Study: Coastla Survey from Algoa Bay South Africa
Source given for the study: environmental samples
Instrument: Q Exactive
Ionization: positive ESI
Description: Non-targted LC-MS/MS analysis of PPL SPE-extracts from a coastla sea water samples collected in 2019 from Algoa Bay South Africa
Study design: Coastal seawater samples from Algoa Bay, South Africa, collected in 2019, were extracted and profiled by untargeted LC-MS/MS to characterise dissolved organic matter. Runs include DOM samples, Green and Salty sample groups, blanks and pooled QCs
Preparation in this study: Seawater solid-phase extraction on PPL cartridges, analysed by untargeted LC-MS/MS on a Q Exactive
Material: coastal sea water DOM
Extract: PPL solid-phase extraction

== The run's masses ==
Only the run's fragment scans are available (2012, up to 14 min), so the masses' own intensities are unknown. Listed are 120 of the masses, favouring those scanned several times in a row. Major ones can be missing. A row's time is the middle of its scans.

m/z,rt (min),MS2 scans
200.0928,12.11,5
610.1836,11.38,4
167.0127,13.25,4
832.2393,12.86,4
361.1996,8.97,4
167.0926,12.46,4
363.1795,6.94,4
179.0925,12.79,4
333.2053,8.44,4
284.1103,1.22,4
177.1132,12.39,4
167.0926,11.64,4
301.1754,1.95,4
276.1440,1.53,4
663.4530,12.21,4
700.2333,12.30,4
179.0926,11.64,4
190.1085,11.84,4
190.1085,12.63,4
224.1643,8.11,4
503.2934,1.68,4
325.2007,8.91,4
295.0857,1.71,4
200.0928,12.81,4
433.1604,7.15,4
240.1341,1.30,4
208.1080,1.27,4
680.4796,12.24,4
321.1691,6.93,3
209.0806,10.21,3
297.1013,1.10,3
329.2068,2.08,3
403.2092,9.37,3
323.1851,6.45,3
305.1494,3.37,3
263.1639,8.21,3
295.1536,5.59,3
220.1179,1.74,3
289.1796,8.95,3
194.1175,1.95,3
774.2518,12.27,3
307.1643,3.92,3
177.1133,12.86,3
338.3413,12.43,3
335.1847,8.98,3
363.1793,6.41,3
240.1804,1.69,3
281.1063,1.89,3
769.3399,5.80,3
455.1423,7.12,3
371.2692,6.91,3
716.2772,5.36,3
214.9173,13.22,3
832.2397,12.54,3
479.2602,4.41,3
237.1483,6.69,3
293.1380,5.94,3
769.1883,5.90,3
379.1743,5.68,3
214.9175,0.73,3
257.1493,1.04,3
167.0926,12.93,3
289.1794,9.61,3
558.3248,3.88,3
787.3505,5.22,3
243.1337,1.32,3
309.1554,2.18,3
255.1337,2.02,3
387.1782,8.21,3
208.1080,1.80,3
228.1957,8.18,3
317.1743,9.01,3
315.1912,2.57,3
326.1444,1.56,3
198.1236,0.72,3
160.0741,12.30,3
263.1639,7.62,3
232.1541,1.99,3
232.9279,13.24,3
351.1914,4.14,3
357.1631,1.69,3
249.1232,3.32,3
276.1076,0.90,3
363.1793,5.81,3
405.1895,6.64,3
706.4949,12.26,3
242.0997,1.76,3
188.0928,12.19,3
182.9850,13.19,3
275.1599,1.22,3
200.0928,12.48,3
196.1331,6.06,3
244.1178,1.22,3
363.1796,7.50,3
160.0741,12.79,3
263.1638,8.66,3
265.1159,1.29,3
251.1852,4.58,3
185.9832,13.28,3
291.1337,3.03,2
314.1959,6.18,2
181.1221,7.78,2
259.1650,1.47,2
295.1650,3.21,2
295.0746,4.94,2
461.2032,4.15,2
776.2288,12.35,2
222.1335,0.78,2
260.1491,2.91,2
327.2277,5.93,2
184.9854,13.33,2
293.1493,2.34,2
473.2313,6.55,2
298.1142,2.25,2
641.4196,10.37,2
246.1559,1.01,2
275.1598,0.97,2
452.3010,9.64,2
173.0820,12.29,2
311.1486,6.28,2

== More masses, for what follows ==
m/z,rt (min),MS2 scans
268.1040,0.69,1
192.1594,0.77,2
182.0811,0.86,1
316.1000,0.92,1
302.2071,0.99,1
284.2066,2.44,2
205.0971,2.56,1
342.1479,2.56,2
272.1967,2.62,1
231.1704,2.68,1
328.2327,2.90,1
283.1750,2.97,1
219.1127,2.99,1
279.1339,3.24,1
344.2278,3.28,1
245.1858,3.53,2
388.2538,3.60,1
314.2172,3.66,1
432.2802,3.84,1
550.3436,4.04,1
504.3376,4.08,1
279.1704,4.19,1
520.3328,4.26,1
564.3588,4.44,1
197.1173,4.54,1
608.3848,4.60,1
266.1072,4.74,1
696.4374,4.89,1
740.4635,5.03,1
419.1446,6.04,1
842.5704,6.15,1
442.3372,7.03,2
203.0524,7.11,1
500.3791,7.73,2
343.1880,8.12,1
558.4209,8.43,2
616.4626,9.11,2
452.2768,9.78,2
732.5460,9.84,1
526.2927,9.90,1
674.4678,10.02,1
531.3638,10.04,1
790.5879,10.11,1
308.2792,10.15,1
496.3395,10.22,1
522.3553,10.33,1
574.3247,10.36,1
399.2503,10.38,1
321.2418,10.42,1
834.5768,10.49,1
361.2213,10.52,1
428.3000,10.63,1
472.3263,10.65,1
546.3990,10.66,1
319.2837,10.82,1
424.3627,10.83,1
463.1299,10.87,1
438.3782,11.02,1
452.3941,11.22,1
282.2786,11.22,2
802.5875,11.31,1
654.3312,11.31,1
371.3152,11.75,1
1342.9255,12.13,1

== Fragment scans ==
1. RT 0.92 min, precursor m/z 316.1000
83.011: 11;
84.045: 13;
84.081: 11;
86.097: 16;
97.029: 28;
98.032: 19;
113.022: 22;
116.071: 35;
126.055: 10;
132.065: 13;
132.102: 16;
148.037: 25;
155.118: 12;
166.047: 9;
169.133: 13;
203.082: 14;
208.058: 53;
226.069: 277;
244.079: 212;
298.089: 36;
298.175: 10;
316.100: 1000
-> C11H19NO8, [M+Na]+: N-Acetylmuramic Acid or an isomer (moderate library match). CC(O)=NC1C(O)OC(CO)C(O)C1OC(C)C(=O)O.
Assigned peaks:
- 83.011 C2H4NaO2+
- 84.045 C4H6NO+
- 113.022 C3H6NaO3+
- 126.055 C6H8NO2+
- 148.037 C6H7NNaO2+
- 166.047 C6H9NNaO3+
- 208.058 C8H11NNaO4+
- 226.069 C8H13NNaO5+ (loss of C3H6O3)
- 244.079 C8H15NNaO6+ (loss of C3H4O2)
- 316.100 precursor

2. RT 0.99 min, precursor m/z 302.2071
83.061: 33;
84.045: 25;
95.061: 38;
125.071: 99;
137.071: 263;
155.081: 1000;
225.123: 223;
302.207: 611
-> Likely Oseltamivir carboxylate, CCC(CC)OC1C=C(C(=O)O)CC(N)C1NC(C)=O (C14H24N2O4, [M+NH4]+).
Assigned peaks:
- 125.071 C6H9N2O+
- 137.071 C7H9N2O+
- 155.081 C7H11N2O2+
- 225.123 C11H17N2O3+
- 302.207 precursor
Chance of each structure for C14H24N2O4 [M+NH4]+:
- Oseltamivir carboxylate, CCC(CC)OC1C=C(C(=O)O)CC(N)C1NC(C)=O (78%)
- something else (22%)

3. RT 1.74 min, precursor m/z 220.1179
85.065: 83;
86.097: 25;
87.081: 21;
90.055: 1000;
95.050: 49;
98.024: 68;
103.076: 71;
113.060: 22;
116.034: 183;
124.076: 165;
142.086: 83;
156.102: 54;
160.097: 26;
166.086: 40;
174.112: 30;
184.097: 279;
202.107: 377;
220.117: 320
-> [M+H]+, C9H17NO5, CC(C)(CO)C(O)C(=O)NCCC(=O)O, pantothenic acid [level 2].
Assigned peaks:
- 85.065 C5H9O+
- 86.097 C5H12N+
- 87.081 C5H11O+
- 90.055 C3H8NO2+
- 95.050 C6H7O+
- 98.024 C4H4NO2+
- 103.076 C5H11O2+
- 113.060 C6H9O2+
- 116.034 C4H6NO3+
- 124.076 C7H10NO+
- 142.086 C7H12NO2+ (loss of C2H6O3)
- 156.102 C8H14NO2+ (loss of CH2O2 + H2O)
- 160.097 C7H14NO3+ (loss of C2H4O2)
- 166.086 C9H12NO2+ (loss of 3 H2O)
- 174.112 C8H16NO3+ (loss of CH2O2)
- 184.097 C9H14NO3+ (loss of 2 H2O)
- 202.107 C9H16NO4+ (loss of H2O)
- 220.117 precursor

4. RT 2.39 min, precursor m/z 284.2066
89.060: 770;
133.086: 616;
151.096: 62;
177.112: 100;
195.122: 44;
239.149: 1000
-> [M+NH4]+ of C12H26O6; best candidate, uncertain: 3,6,9,12,15-Pentaoxaheptadecan-1-ol, CCOCCOCCOCCOCCOCCO.
Assigned peaks:
- 89.060 C4H9O2+
- 133.086 C6H13O3+
- 151.096 C6H15O4+
- 195.122 C8H19O5+ (loss of C4H11NO)
- 239.149 C10H23O6+ (loss of C2H7N)
Chance of each structure for C12H26O6 [M+NH4]+:
- 3,6,9,12,15-Pentaoxaheptadecan-1-ol, CCOCCOCCOCCOCCOCCO (55%)
- something else (45%)

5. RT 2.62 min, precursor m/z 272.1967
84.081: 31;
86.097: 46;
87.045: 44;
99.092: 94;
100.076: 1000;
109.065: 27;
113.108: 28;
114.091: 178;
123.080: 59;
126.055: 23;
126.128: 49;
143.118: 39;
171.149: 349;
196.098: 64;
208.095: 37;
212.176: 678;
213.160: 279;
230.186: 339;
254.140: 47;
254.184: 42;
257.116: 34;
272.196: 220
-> [M+H]+ of C13H25N3O3; best candidate, uncertain: N-[4-[3-acetamidopropyl(acetyl)amino]butyl]acetamide, CC(=O)NCCCCN(CCCNC(C)=O)C(C)=O. Class: Carboxylic acids and derivatives.
Assigned peaks:
- 86.097 C5H12N+
- 87.045 C4H7O2+
- 99.092 C5H11N2+
- 100.076 C5H10NO+
- 114.091 C6H12NO+
- 123.080 C8H11O+
- 126.128 C8H16N+
- 171.149 C9H19N2O+
- 212.176 C11H22N3O+ (loss of C2H4O2)
- 213.160 C11H21N2O2+ (loss of C2H5NO)
- 230.186 C11H24N3O2+ (loss of C2H2O)
- 272.196 precursor
Chance of each structure for C13H25N3O3 [M+H]+:
- N-[4-[3-acetamidopropyl(acetyl)amino]butyl]acetamide, CC(=O)NCCCCN(CCCNC(C)=O)C(C)=O (54%)
- something else (46%)

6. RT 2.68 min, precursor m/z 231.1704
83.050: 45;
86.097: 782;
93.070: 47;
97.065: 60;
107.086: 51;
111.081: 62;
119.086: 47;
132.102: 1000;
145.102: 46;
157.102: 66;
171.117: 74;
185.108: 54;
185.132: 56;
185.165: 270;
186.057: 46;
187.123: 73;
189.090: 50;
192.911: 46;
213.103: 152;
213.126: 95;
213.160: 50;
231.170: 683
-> Tentatively H-Ile-Val-OH, CCC(C)C(N)C(=O)NC(C(=O)O)C(C)C or a related isomer (C11H22N2O3, [M+H]+). Class: Carboxylic acids and derivatives.
Assigned peaks:
- 83.050 C5H7O+
- 86.097 C5H12N+
- 93.070 C7H9+
- 97.065 C6H9O+
- 107.086 C8H11+
- 111.081 C7H11O+
- 119.086 C9H11+
- 132.102 C6H14NO2+ (loss of C5H9NO)
- 185.165 C10H21N2O+ (loss of CH2O2)
- 213.160 C11H21N2O2+ (loss of H2O)
- 231.170 precursor

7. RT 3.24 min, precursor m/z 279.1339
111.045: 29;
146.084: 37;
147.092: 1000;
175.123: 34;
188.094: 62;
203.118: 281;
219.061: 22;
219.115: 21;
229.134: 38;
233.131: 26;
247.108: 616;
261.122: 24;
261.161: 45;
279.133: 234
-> [M+H]+ of C14H18N2O4; best candidate, uncertain: alpha-ribazole, Cc1cc2ncn(C3OC(CO)C(O)C3O)c2cc1C. Class: Nucleoside and nucleotide analogues.
Assigned peaks:
- 147.092 C9H11N2+
- 203.118 C12H15N2O+ (loss of C2H4O3)
- 247.108 C13H15N2O3+ (loss of CH4O)
- 279.133 precursor
Chance of each structure for C14H18N2O4 [M+H]+:
- alpha-ribazole, Cc1cc2ncn(C3OC(CO)C(O)C3O)c2cc1C (69%)
- something else (31%)

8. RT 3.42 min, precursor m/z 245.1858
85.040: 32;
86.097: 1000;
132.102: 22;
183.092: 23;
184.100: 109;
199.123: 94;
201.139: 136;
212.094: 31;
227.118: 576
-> Tentatively Leucylleucine, CC(C)CC(N)C(=O)NC(CC(C)C)C(=O)O or a related isomer (C12H24N2O3, [M+H]+). Class: Carboxylic acids and derivatives.
Assigned peaks:
- 86.097 C5H12N+
Chance of each structure for C12H24N2O3 [M+H]+:
- Leucylleucine, CC(C)CC(N)C(=O)NC(CC(C)C)C(=O)O (36%)
- H-Leu-Ile-OH, CCC(C)C(NC(=O)C(N)CC(C)C)C(=O)O (4%)
- H-Ile-Leu-OH, CCC(C)C(N)C(=O)NC(CC(C)C)C(=O)O (3%)
- something else (57%)

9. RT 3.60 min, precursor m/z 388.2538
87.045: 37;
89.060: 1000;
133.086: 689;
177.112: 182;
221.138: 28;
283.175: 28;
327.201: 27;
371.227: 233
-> Best structure, with high confidence: Octaethylene glycol, OCCOCCOCCOCCOCCOCCOCCOCCO (C16H34O9, [M+NH4]+). Class: Organooxygen compounds.
Assigned peaks:
- 89.060 C4H9O2+
- 133.086 C6H13O3+
- 177.112 C8H17O4+
- 371.227 C16H35O9+ (loss of NH3)
Chance of each structure for C16H34O9 [M+NH4]+:
- Octaethylene glycol, OCCOCCOCCOCCOCCOCCOCCOCCO (91%)
- something else (9%)

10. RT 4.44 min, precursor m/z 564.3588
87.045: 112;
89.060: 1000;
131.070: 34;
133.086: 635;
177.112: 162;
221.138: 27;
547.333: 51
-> Putatively dodecaethylene glycol (C24H50O13, [M+NH4]+): OCCOCCOCCOCCOCCOCCOCCOCCOCCOCCOCCOCCO. Belongs to Organic oxygen compounds / Organooxygen compounds.
Assigned peaks:
- 87.045 C4H7O2+
- 89.060 C4H9O2+
- 131.070 C6H11O3+
- 133.086 C6H13O3+
- 177.112 C8H17O4+
- 221.138 C10H21O5+
- 547.333 C24H51O13+ (loss of NH3)

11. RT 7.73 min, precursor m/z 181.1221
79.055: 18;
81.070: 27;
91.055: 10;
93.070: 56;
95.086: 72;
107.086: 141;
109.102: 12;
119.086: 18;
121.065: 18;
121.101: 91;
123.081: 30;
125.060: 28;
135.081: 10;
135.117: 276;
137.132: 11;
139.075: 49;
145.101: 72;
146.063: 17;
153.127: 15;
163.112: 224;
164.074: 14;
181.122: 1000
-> [M+H]+, C11H16O2, CC1(C)CCCC2(C)OC(=O)C=C12, Dihydroactinidiolide [level 2]. Class: Benzofurans.
Assigned peaks:
- 79.055 C6H7+
- 81.070 C6H9+
- 91.055 C7H7+ (loss of C4H10O2)
- 93.070 C7H9+ (loss of C4H8O2)
- 95.086 C7H11+ (loss of C4H6O2)
- 107.086 C8H11+ (loss of C3H6O2)
- 109.102 C8H13+ (loss of C3H4O2)
- 119.086 C9H11+ (loss of C2H6O2)
- 121.065 C8H9O+ (loss of C3H8O)
- 121.101 C9H13+ (loss of C2H4O2)
- 123.081 C8H11O+ (loss of C3H6O)
- 125.060 C7H9O2+ (loss of C4H8)
- 135.117 C10H15+ (loss of CH2O2)
- 137.132 C10H17+ (loss of CO2)
- 139.075 C8H11O2+ (loss of C3H6)
- 145.101 C11H13+ (loss of 2 H2O)
- 153.127 C10H17O+ (loss of CO)
- 163.112 C11H15O+ (loss of H2O)
- 181.122 precursor

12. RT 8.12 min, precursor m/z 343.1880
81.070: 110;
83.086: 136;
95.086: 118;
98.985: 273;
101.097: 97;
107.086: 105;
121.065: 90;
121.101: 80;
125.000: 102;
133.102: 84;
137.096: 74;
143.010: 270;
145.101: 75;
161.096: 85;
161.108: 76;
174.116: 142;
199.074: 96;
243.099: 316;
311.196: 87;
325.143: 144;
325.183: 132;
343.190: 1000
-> Tentatively bis(2-butoxyethyl) 2-hydroxyethyl phosphate, CCCCOCCOP(=O)(OCCO)OCCOCCCC or a related isomer (C14H31O7P, [M+H]+).
Assigned peaks:
- 81.070 C6H9+
- 83.086 C6H11+
- 95.086 C7H11+
- 98.985 H4O4P+
- 101.097 C6H13O+
- 107.086 C8H11+
- 121.065 C8H9O+
- 121.101 C9H13+
- 125.000 C2H6O4P+
- 133.102 C10H13+
- 137.096 C9H13O+
- 143.010 C2H8O5P+
- 145.101 C11H13+
- 161.096 C11H13O+
- 199.074 C6H16O5P+
- 243.099 C8H20O6P+
- 343.190 precursor
Chance of each structure for C14H31O7P [M+H]+:
- bis(2-butoxyethyl) 2-hydroxyethyl phosphate, CCCCOCCOP(=O)(OCCO)OCCOCCCC (22%)
- something else (78%)

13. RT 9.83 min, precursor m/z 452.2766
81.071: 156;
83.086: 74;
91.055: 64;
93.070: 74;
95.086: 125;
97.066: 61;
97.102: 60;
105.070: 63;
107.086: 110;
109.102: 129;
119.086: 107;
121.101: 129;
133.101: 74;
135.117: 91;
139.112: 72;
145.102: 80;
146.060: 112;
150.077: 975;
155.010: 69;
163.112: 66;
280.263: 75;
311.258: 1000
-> Lipid: LPE 16:1 (C21H42NO7P, [M+H]+).
Assigned peaks:
- 81.071 C6H9+
- 83.086 C6H11+
- 91.055 C7H7+
- 93.070 C7H9+
- 95.086 C7H11+
- 97.066 C6H9O+
- 97.102 C7H13+
- 105.070 C8H9+
- 107.086 C8H11+
- 109.102 C8H13+
- 119.086 C9H11+
- 121.101 C9H13+
- 133.101 C10H13+
- 135.117 C10H15+
- 139.112 C9H15O+
- 145.102 C11H13+
- 146.060 C9H8NO+
- 150.077 C5H12NO4+
- 155.010 C3H8O5P+
- 163.112 C11H15O+

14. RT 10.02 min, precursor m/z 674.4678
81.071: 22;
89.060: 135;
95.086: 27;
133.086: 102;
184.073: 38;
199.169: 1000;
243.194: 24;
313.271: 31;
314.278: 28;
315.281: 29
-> Likely CCCCCCCCCC(=O)OCCOCCOCCOCCOCCOCCOCCOCCOCCOCCOCCO (C32H64O13, [M+NH4]+).
Assigned peaks:
- 89.060 C4H9O2+
- 133.086 C6H13O3+
- 199.169 C12H23O2+
Chance of each structure for C32H64O13 [M+NH4]+:
- CCCCCCCCCC(=O)OCCOCCOCCOCCOCCOCCOCCOCCOCCOCCOCCO (73%)
- something else (27%)

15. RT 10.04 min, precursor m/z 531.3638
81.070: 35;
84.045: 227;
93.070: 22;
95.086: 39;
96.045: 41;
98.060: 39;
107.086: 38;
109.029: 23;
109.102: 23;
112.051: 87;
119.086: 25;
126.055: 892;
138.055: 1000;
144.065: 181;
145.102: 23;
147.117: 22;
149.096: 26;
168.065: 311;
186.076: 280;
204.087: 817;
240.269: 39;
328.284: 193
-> Likely Deinococcucin C, CCCCCCC=CCCCCCCCCNC(=O)C(O)COC1OC(CO)C(O)C(O)C1NC(C)=O or a close isomer (C27H50N2O8, [M+H]+). Class: Organooxygen compounds.
Assigned peaks:
- 84.045 C4H6NO+
- 96.045 C5H6NO+
- 126.055 C6H8NO2+
- 138.055 C7H8NO2+
- 144.065 C6H10NO3+
- 168.065 C8H10NO3+
- 186.076 C8H12NO4+
- 204.087 C8H14NO5+
- 328.284 C19H38NO3+

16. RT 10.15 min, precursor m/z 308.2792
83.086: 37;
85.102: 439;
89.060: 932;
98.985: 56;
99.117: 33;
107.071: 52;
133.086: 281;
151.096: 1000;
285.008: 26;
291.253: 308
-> Tentatively 2-[2-(2-decoxyethoxy)ethoxy]ethanol, CCCCCCCCCCOCCOCCOCCO or a related isomer (C16H34O4, [M+NH4]+). Class: Organooxygen compounds.
Assigned peaks:
- 85.102 C6H13+
- 107.071 C4H11O3+
- 151.096 C6H15O4+
- 291.253 C16H35O4+ (loss of NH3)

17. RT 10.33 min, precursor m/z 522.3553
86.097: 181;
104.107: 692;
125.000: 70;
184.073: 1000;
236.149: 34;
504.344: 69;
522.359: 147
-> Lipid: LPC 18:1 (C26H52NO7P, [M+H]+).
Assigned peaks:
- 86.097 C5H12N+
- 104.107 C5H14NO+
- 125.000 C2H6O4P+
- 184.073 C5H15NO4P+
- 522.359 precursor

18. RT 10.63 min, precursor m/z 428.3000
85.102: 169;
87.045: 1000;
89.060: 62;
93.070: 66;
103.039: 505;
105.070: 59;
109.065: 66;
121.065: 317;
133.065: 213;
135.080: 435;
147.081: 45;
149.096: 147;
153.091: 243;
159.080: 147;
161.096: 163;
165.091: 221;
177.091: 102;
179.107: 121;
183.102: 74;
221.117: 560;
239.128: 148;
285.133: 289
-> Tentatively 2-[2-[2-[2-(4-nonylphenoxy)ethoxy]ethoxy]ethoxy]acetic acid, CCCCCCCCCc1ccc(OCCOCCOCCOCC(=O)O)cc1 or a related isomer (C23H38O6, [M+NH4]+).
Assigned peaks:
- 85.102 C6H13+
- 87.045 C4H7O2+
- 93.070 C7H9+
- 103.039 C4H7O3+
- 105.070 C8H9+
- 109.065 C7H9O+
- 121.065 C8H9O+
- 133.065 C9H9O+
- 135.080 C9H11O+
- 147.081 C10H11O+
- 149.096 C10H13O+
- 153.091 C9H13O2+
- 159.080 C11H11O+
- 161.096 C11H13O+
- 165.091 C10H13O2+
- 177.091 C11H13O2+
- 179.107 C11H15O2+
- 183.102 C10H15O3+
- 221.117 C13H17O3+
- 239.128 C13H19O4+
- 285.133 C14H21O6+
Chance of each structure for C23H38O6 [M+NH4]+:
- 2-[2-[2-[2-(4-nonylphenoxy)ethoxy]ethoxy]ethoxy]acetic acid, CCCCCCCCCc1ccc(OCCOCCOCCOCC(=O)O)cc1 (11%)
- CCC(C)CCC(CC)c1ccc(OCCOCCOCCOCC(=O)O)cc1 (8%)
- something else (81%)

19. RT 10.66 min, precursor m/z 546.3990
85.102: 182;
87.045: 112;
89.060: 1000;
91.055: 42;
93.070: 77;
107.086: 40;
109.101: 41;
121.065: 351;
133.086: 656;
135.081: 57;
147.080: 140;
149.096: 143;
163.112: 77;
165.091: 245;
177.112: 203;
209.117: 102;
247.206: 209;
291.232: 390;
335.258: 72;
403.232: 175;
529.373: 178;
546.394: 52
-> Tentatively CCCCCCCCCc1ccc(OCCOCCOCCOCCOCCOCCOCCO)cc1 or a related isomer (C29H52O8, [M+NH4]+). Class: Benzene and substituted derivatives.
Assigned peaks:
- 85.102 C6H13+
- 87.045 C4H7O2+
- 91.055 C7H7+
- 93.070 C7H9+
- 109.101 C8H13+
- 121.065 C8H9O+
- 135.081 C9H11O+
- 147.080 C10H11O+
- 149.096 C10H13O+
- 163.112 C11H15O+
- 165.091 C10H13O2+
- 209.117 C12H17O3+
- 247.206 C17H27O+
- 291.232 C19H31O2+
- 403.232 C20H35O8+
- 529.373 C29H53O8+ (loss of NH3)
Chance of each structure for C29H52O8 [M+NH4]+:
- CCCCCCCCCc1ccc(OCCOCCOCCOCCOCCOCCOCCO)cc1 (22%)
- CCCCCCC(C)(C)c1ccc(OCCOCCOCCOCCOCCOCCOCCO)cc1 (18%)
- something else (60%)

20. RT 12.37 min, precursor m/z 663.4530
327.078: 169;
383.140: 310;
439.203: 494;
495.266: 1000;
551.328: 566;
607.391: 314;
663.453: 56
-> Putatively Tris(2,4-di-tert-butylphenyl)phosphate (C42H63O4P, [M+H]+): CC(C)(C)c1ccc(OP(=O)(Oc2ccc(C(C)(C)C)cc2C(C)(C)C)Oc2ccc(C(C)(C)C)cc2C(C)(C)C)c(C(C)(C)C)c1. Class: Organic acids and derivatives / Organic phosphoric acids and derivatives.
Assigned peaks:
- 383.140 C22H24O4P+
- 439.203 C26H32O4P+
- 495.266 C30H40O4P+
- 551.328 C34H48O4P+
- 607.391 C38H56O4P+ (loss of C4H8)
- 663.453 precursor

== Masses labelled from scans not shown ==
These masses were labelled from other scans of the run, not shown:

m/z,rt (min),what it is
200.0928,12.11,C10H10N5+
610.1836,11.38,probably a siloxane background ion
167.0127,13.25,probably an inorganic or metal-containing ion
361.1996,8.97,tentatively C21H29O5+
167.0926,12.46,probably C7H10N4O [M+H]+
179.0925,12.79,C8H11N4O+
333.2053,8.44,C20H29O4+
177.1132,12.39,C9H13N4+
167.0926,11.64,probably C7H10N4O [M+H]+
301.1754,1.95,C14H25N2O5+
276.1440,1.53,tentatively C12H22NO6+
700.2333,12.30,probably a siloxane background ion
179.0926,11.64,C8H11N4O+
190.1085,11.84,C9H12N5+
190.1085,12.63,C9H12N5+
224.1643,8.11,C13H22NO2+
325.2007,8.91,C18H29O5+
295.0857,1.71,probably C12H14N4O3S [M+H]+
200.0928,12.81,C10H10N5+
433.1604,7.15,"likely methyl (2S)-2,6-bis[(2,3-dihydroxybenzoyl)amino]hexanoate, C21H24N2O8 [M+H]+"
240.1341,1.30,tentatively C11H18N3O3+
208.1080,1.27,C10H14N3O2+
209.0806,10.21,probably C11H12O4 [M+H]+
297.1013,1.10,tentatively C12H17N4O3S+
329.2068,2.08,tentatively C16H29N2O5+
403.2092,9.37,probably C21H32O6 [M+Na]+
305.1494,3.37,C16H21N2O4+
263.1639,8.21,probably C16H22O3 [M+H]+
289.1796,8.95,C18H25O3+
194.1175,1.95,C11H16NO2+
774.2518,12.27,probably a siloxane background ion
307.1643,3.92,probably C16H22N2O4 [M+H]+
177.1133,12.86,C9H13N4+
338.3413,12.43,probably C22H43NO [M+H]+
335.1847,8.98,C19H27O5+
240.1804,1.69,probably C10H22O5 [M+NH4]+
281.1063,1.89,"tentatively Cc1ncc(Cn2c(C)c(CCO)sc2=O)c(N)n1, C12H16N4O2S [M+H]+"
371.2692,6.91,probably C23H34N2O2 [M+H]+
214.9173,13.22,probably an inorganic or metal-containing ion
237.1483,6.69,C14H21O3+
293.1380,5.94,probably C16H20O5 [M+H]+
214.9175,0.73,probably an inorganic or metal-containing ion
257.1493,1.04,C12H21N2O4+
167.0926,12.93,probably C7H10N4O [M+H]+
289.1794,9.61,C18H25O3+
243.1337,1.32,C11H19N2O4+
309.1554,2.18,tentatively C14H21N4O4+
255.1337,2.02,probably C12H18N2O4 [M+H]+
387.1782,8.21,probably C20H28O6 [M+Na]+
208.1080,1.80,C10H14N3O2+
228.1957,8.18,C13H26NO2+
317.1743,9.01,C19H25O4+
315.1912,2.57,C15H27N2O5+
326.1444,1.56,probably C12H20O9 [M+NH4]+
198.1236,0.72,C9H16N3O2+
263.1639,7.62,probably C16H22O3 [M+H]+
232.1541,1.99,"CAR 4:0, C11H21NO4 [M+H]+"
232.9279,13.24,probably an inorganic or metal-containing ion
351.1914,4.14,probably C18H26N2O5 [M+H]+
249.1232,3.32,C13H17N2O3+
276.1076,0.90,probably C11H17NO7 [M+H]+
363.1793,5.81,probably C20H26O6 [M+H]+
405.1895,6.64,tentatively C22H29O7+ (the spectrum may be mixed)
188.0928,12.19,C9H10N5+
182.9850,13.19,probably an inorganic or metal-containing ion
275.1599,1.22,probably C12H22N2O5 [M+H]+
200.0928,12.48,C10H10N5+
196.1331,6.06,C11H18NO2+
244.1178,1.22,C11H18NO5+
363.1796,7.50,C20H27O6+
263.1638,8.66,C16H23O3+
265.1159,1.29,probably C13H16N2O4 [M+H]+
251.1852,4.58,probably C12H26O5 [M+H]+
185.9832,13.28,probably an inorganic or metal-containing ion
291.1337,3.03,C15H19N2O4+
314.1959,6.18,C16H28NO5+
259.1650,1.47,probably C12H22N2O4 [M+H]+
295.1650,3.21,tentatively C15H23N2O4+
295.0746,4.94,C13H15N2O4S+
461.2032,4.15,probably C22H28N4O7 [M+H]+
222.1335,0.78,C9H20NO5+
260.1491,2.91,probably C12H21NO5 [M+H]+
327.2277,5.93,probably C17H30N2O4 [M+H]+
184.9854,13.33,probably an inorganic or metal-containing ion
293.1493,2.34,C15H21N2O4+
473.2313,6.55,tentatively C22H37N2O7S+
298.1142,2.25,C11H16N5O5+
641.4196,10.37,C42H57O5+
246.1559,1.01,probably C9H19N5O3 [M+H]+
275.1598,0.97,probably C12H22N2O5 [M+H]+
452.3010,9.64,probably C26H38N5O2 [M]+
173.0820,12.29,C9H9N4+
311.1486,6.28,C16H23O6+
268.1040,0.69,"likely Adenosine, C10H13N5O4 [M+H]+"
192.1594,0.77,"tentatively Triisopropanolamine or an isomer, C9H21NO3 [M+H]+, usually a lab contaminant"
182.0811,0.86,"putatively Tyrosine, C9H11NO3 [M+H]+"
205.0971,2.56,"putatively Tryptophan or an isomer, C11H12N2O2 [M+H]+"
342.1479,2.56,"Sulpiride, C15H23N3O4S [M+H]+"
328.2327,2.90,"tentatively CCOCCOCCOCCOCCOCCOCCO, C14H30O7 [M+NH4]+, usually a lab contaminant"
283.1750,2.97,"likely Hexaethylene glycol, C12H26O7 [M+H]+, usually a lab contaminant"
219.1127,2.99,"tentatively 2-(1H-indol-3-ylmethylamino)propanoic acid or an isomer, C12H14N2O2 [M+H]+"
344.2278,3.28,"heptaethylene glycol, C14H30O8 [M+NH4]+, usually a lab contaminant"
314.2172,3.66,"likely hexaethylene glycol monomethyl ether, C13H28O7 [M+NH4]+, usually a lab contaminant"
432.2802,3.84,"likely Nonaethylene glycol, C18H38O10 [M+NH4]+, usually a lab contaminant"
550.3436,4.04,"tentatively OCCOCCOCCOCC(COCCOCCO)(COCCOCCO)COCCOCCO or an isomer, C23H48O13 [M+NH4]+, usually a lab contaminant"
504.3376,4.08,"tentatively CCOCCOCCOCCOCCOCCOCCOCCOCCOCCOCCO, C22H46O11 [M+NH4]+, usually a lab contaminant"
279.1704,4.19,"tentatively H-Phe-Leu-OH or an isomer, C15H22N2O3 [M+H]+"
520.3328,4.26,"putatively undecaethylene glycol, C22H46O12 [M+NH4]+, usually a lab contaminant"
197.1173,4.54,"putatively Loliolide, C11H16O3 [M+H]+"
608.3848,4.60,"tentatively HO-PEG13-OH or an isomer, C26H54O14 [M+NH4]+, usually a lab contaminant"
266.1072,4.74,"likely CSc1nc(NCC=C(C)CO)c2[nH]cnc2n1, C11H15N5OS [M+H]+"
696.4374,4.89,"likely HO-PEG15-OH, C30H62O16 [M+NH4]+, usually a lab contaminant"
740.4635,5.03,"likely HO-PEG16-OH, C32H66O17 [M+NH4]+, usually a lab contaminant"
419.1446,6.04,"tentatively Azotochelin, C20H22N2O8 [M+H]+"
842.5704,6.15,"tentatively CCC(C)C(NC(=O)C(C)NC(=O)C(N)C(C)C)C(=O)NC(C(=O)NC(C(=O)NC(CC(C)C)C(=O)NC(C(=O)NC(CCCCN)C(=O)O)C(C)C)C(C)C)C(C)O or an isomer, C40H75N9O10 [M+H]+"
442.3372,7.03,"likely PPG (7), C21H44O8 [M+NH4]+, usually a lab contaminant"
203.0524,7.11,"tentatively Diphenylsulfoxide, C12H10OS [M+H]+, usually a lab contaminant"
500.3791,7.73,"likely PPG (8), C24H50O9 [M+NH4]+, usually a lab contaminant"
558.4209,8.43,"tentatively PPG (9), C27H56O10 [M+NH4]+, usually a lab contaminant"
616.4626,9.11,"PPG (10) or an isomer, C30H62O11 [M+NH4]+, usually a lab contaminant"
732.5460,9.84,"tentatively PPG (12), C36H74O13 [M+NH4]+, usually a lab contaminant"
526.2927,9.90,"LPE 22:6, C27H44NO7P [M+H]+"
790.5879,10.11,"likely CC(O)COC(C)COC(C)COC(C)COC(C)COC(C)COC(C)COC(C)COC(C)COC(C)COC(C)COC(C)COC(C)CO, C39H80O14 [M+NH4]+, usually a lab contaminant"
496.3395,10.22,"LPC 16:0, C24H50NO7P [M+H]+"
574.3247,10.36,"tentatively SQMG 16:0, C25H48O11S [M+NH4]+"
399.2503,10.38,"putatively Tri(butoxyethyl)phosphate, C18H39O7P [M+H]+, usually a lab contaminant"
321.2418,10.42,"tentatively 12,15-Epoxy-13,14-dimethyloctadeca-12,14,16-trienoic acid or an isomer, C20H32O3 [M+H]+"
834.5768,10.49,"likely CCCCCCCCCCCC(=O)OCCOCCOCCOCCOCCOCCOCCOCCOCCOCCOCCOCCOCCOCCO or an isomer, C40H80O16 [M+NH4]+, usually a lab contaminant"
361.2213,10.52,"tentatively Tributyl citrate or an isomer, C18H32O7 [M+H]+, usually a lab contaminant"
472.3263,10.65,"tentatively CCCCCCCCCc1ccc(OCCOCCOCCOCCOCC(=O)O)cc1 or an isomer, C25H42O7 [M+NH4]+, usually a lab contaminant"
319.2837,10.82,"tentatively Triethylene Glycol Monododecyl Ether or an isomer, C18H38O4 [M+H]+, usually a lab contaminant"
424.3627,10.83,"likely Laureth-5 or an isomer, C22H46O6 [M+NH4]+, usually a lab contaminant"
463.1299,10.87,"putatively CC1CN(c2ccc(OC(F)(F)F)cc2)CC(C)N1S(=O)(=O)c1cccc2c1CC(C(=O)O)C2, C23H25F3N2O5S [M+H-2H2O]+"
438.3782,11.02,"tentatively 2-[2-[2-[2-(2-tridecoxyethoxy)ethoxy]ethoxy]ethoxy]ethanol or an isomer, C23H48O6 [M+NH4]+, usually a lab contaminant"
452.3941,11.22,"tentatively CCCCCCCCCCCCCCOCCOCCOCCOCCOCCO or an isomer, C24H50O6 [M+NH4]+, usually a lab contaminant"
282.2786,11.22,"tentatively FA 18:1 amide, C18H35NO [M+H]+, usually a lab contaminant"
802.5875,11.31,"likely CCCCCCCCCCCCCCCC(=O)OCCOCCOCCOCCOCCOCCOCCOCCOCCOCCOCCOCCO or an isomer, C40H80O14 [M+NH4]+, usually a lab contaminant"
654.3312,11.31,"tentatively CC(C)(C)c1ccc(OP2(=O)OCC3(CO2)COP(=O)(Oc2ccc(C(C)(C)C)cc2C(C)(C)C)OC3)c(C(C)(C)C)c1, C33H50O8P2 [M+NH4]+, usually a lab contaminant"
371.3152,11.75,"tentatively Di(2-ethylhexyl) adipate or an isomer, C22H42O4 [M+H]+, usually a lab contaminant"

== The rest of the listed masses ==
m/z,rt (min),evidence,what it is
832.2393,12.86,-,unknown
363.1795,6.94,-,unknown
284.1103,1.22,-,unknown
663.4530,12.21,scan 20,"putatively Tris(2,4-di-tert-butylphenyl)phosphate, C42H63O4P [M+H]+, usually a lab contaminant"
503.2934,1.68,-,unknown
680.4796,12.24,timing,"probably [M+NH4]+ of the molecule that gives 663.4530 (putatively Tris(2,4-di-tert-butylphenyl)phosphate), usually a lab contaminant"
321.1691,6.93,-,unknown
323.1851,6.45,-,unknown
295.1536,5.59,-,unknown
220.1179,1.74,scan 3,"putatively pantothenic acid, C9H17NO5 [M+H]+"
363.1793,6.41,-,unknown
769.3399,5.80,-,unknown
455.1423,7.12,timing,probably [M+Na]+ of the molecule that gives 433.1604 (C21H24N2O8)
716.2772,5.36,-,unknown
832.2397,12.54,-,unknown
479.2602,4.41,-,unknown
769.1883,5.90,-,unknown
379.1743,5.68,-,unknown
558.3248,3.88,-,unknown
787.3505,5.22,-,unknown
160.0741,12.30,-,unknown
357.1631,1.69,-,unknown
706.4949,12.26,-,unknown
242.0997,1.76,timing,probably [M+Na]+ of the molecule that gives 220.1179 (putatively pantothenic acid)
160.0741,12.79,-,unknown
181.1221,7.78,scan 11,"putatively Dihydroactinidiolide, C11H16O2 [M+H]+"
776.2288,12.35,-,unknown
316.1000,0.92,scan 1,"tentatively N-Acetylmuramic Acid or an isomer, C11H19NO8 [M+Na]+"
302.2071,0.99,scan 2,"likely Oseltamivir carboxylate, C14H24N2O4 [M+NH4]+"
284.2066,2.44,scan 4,"tentatively 3,6,9,12,15-Pentaoxaheptadecan-1-ol, C12H26O6 [M+NH4]+, usually a lab contaminant"
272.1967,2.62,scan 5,"tentatively N-[4-[3-acetamidopropyl(acetyl)amino]butyl]acetamide, C13H25N3O3 [M+H]+"
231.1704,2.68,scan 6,"tentatively H-Ile-Val-OH or an isomer, C11H22N2O3 [M+H]+"
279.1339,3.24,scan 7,"tentatively alpha-ribazole, C14H18N2O4 [M+H]+"
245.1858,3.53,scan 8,"tentatively Leucylleucine or an isomer, C12H24N2O3 [M+H]+"
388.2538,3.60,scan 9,"Octaethylene glycol, C16H34O9 [M+NH4]+, usually a lab contaminant"
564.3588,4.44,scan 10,"putatively dodecaethylene glycol, C24H50O13 [M+NH4]+, usually a lab contaminant"
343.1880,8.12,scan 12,"tentatively bis(2-butoxyethyl) 2-hydroxyethyl phosphate or an isomer, C14H31O7P [M+H]+, usually a lab contaminant"
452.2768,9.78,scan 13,"LPE 16:1, C21H42NO7P [M+H]+"
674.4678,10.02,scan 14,"likely CCCCCCCCCC(=O)OCCOCCOCCOCCOCCOCCOCCOCCOCCOCCOCCO, C32H64O13 [M+NH4]+, usually a lab contaminant"
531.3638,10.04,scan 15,"likely Deinococcucin C or an isomer, C27H50N2O8 [M+H]+"
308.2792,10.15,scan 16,"tentatively 2-[2-(2-decoxyethoxy)ethoxy]ethanol or an isomer, C16H34O4 [M+NH4]+, usually a lab contaminant"
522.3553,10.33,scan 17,"LPC 18:1, C26H52NO7P [M+H]+"
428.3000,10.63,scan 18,"tentatively 2-[2-[2-[2-(4-nonylphenoxy)ethoxy]ethoxy]ethoxy]acetic acid or an isomer, C23H38O6 [M+NH4]+, usually a lab contaminant"
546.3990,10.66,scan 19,"tentatively CCCCCCCCCc1ccc(OCCOCCOCCOCCOCCOCCOCCO)cc1 or an isomer, C29H52O8 [M+NH4]+, usually a lab contaminant"
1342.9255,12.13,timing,"probably [2M+NH4]+ of the molecule that gives 663.4530 (putatively Tris(2,4-di-tert-butylphenyl)phosphate), usually a lab contaminant"

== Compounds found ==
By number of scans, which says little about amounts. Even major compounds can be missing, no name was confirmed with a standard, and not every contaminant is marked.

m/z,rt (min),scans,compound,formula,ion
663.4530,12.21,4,"putatively Tris(2,4-di-tert-butylphenyl)phosphate, usually a lab contaminant",C42H63O4P,[M+H]+
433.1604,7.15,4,"likely methyl (2S)-2,6-bis[(2,3-dihydroxybenzoyl)amino]hexanoate",C21H24N2O8,[M+H]+
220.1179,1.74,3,putatively pantothenic acid,C9H17NO5,[M+H]+
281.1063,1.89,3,tentatively Cc1ncc(Cn2c(C)c(CCO)sc2=O)c(N)n1,C12H16N4O2S,[M+H]+
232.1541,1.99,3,CAR 4:0,C11H21NO4,[M+H]+
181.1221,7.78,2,putatively Dihydroactinidiolide,C11H16O2,[M+H]+
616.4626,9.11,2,"PPG (10) or an isomer, usually a lab contaminant",C30H62O11,[M+NH4]+
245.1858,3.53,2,tentatively Leucylleucine or an isomer,C12H24N2O3,[M+H]+
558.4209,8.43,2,"tentatively PPG (9), usually a lab contaminant",C27H56O10,[M+NH4]+
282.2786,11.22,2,"tentatively FA 18:1 amide, usually a lab contaminant",C18H35NO,[M+H]+
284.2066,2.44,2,"tentatively 3,6,9,12,15-Pentaoxaheptadecan-1-ol, usually a lab contaminant",C12H26O6,[M+NH4]+
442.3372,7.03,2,"likely PPG (7), usually a lab contaminant",C21H44O8,[M+NH4]+
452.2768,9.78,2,LPE 16:1,C21H42NO7P,[M+H]+
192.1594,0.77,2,"tentatively Triisopropanolamine or an isomer, usually a lab contaminant",C9H21NO3,[M+H]+
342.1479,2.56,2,Sulpiride,C15H23N3O4S,[M+H]+
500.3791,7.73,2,"likely PPG (8), usually a lab contaminant",C24H50O9,[M+NH4]+
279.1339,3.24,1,tentatively alpha-ribazole,C14H18N2O4,[M+H]+
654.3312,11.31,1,"tentatively CC(C)(C)c1ccc(OP2(=O)OCC3(CO2)COP(=O)(Oc2ccc(C(C)(C)C)cc2C(C)(C)C)OC3)c(C(C)(C)C)c1, usually a lab contaminant",C33H50O8P2,[M+NH4]+
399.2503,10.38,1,"putatively Tri(butoxyethyl)phosphate, usually a lab contaminant",C18H39O7P,[M+H]+
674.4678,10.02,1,"likely CCCCCCCCCC(=O)OCCOCCOCCOCCOCCOCCOCCOCCOCCOCCOCCO, usually a lab contaminant",C32H64O13,[M+NH4]+
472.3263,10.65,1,"tentatively CCCCCCCCCc1ccc(OCCOCCOCCOCCOCC(=O)O)cc1 or an isomer, usually a lab contaminant",C25H42O7,[M+NH4]+
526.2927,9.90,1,LPE 22:6,C27H44NO7P,[M+H]+
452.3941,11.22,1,"tentatively CCCCCCCCCCCCCCOCCOCCOCCOCCOCCO or an isomer, usually a lab contaminant",C24H50O6,[M+NH4]+
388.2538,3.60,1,"Octaethylene glycol, usually a lab contaminant",C16H34O9,[M+NH4]+
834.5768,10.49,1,"likely CCCCCCCCCCCC(=O)OCCOCCOCCOCCOCCOCCOCCOCCOCCOCCOCCOCCOCCOCCO or an isomer, usually a lab contaminant",C40H80O16,[M+NH4]+
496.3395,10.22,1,LPC 16:0,C24H50NO7P,[M+H]+
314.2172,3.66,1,"likely hexaethylene glycol monomethyl ether, usually a lab contaminant",C13H28O7,[M+NH4]+
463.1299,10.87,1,putatively CC1CN(c2ccc(OC(F)(F)F)cc2)CC(C)N1S(=O)(=O)c1cccc2c1CC(C(=O)O)C2,C23H25F3N2O5S,[M+H-2H2O]+
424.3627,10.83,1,"likely Laureth-5 or an isomer, usually a lab contaminant",C22H46O6,[M+NH4]+
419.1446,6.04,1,tentatively Azotochelin,C20H22N2O8,[M+H]+
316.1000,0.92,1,tentatively N-Acetylmuramic Acid or an isomer,C11H19NO8,[M+Na]+
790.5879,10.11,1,"likely CC(O)COC(C)COC(C)COC(C)COC(C)COC(C)COC(C)COC(C)COC(C)COC(C)COC(C)COC(C)COC(C)CO, usually a lab contaminant",C39H80O14,[M+NH4]+
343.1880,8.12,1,"tentatively bis(2-butoxyethyl) 2-hydroxyethyl phosphate or an isomer, usually a lab contaminant",C14H31O7P,[M+H]+
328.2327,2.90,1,"tentatively CCOCCOCCOCCOCCOCCOCCO, usually a lab contaminant",C14H30O7,[M+NH4]+
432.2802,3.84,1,"likely Nonaethylene glycol, usually a lab contaminant",C18H38O10,[M+NH4]+
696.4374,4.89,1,"likely HO-PEG15-OH, usually a lab contaminant",C30H62O16,[M+NH4]+
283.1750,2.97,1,"likely Hexaethylene glycol, usually a lab contaminant",C12H26O7,[M+H]+
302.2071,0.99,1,likely Oseltamivir carboxylate,C14H24N2O4,[M+NH4]+
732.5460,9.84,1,"tentatively PPG (12), usually a lab contaminant",C36H74O13,[M+NH4]+
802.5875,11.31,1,"likely CCCCCCCCCCCCCCCC(=O)OCCOCCOCCOCCOCCOCCOCCOCCOCCOCCOCCOCCO or an isomer, usually a lab contaminant",C40H80O14,[M+NH4]+
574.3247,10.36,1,tentatively SQMG 16:0,C25H48O11S,[M+NH4]+
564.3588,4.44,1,"putatively dodecaethylene glycol, usually a lab contaminant",C24H50O13,[M+NH4]+
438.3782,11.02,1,"tentatively 2-[2-[2-[2-(2-tridecoxyethoxy)ethoxy]ethoxy]ethoxy]ethanol or an isomer, usually a lab contaminant",C23H48O6,[M+NH4]+
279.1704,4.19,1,tentatively H-Phe-Leu-OH or an isomer,C15H22N2O3,[M+H]+
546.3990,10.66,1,"tentatively CCCCCCCCCc1ccc(OCCOCCOCCOCCOCCOCCOCCO)cc1 or an isomer, usually a lab contaminant",C29H52O8,[M+NH4]+
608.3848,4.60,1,"tentatively HO-PEG13-OH or an isomer, usually a lab contaminant",C26H54O14,[M+NH4]+
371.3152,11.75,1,"tentatively Di(2-ethylhexyl) adipate or an isomer, usually a lab contaminant",C22H42O4,[M+H]+
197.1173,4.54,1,putatively Loliolide,C11H16O3,[M+H]+
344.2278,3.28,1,"heptaethylene glycol, usually a lab contaminant",C14H30O8,[M+NH4]+
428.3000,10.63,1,"tentatively 2-[2-[2-[2-(4-nonylphenoxy)ethoxy]ethoxy]ethoxy]acetic acid or an isomer, usually a lab contaminant",C23H38O6,[M+NH4]+
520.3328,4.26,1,"putatively undecaethylene glycol, usually a lab contaminant",C22H46O12,[M+NH4]+
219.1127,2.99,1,tentatively 2-(1H-indol-3-ylmethylamino)propanoic acid or an isomer,C12H14N2O2,[M+H]+
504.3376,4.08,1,"tentatively CCOCCOCCOCCOCCOCCOCCOCCOCCOCCOCCO, usually a lab contaminant",C22H46O11,[M+NH4]+
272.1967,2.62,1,tentatively N-[4-[3-acetamidopropyl(acetyl)amino]butyl]acetamide,C13H25N3O3,[M+H]+
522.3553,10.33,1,LPC 18:1,C26H52NO7P,[M+H]+
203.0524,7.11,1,"tentatively Diphenylsulfoxide, usually a lab contaminant",C12H10OS,[M+H]+
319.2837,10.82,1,"tentatively Triethylene Glycol Monododecyl Ether or an isomer, usually a lab contaminant",C18H38O4,[M+H]+
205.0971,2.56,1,putatively Tryptophan or an isomer,C11H12N2O2,[M+H]+
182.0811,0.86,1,putatively Tyrosine,C9H11NO3,[M+H]+
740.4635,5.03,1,"likely HO-PEG16-OH, usually a lab contaminant",C32H66O17,[M+NH4]+
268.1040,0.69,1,likely Adenosine,C10H13N5O4,[M+H]+
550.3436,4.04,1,"tentatively OCCOCCOCCOCC(COCCOCCO)(COCCOCCO)COCCOCCO or an isomer, usually a lab contaminant",C23H48O13,[M+NH4]+
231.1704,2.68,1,tentatively H-Ile-Val-OH or an isomer,C11H22N2O3,[M+H]+
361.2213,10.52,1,"tentatively Tributyl citrate or an isomer, usually a lab contaminant",C18H32O7,[M+H]+
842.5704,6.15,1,tentatively CCC(C)C(NC(=O)C(C)NC(=O)C(N)C(C)C)C(=O)NC(C(=O)NC(C(=O)NC(CC(C)C)C(=O)NC(C(=O)NC(CCCCN)C(=O)O)C(C)C)C(C)C)C(C)O or an isomer,C40H75N9O10,[M+H]+
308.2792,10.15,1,"tentatively 2-[2-(2-decoxyethoxy)ethoxy]ethanol or an isomer, usually a lab contaminant",C16H34O4,[M+NH4]+
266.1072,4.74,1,likely CSc1nc(NCC=C(C)CO)c2[nH]cnc2n1,C11H15N5OS,[M+H]+
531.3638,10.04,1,likely Deinococcucin C or an isomer,C27H50N2O8,[M+H]+
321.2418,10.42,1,"tentatively 12,15-Epoxy-13,14-dimethyloctadeca-12,14,16-trienoic acid or an isomer",C20H32O3,[M+H]+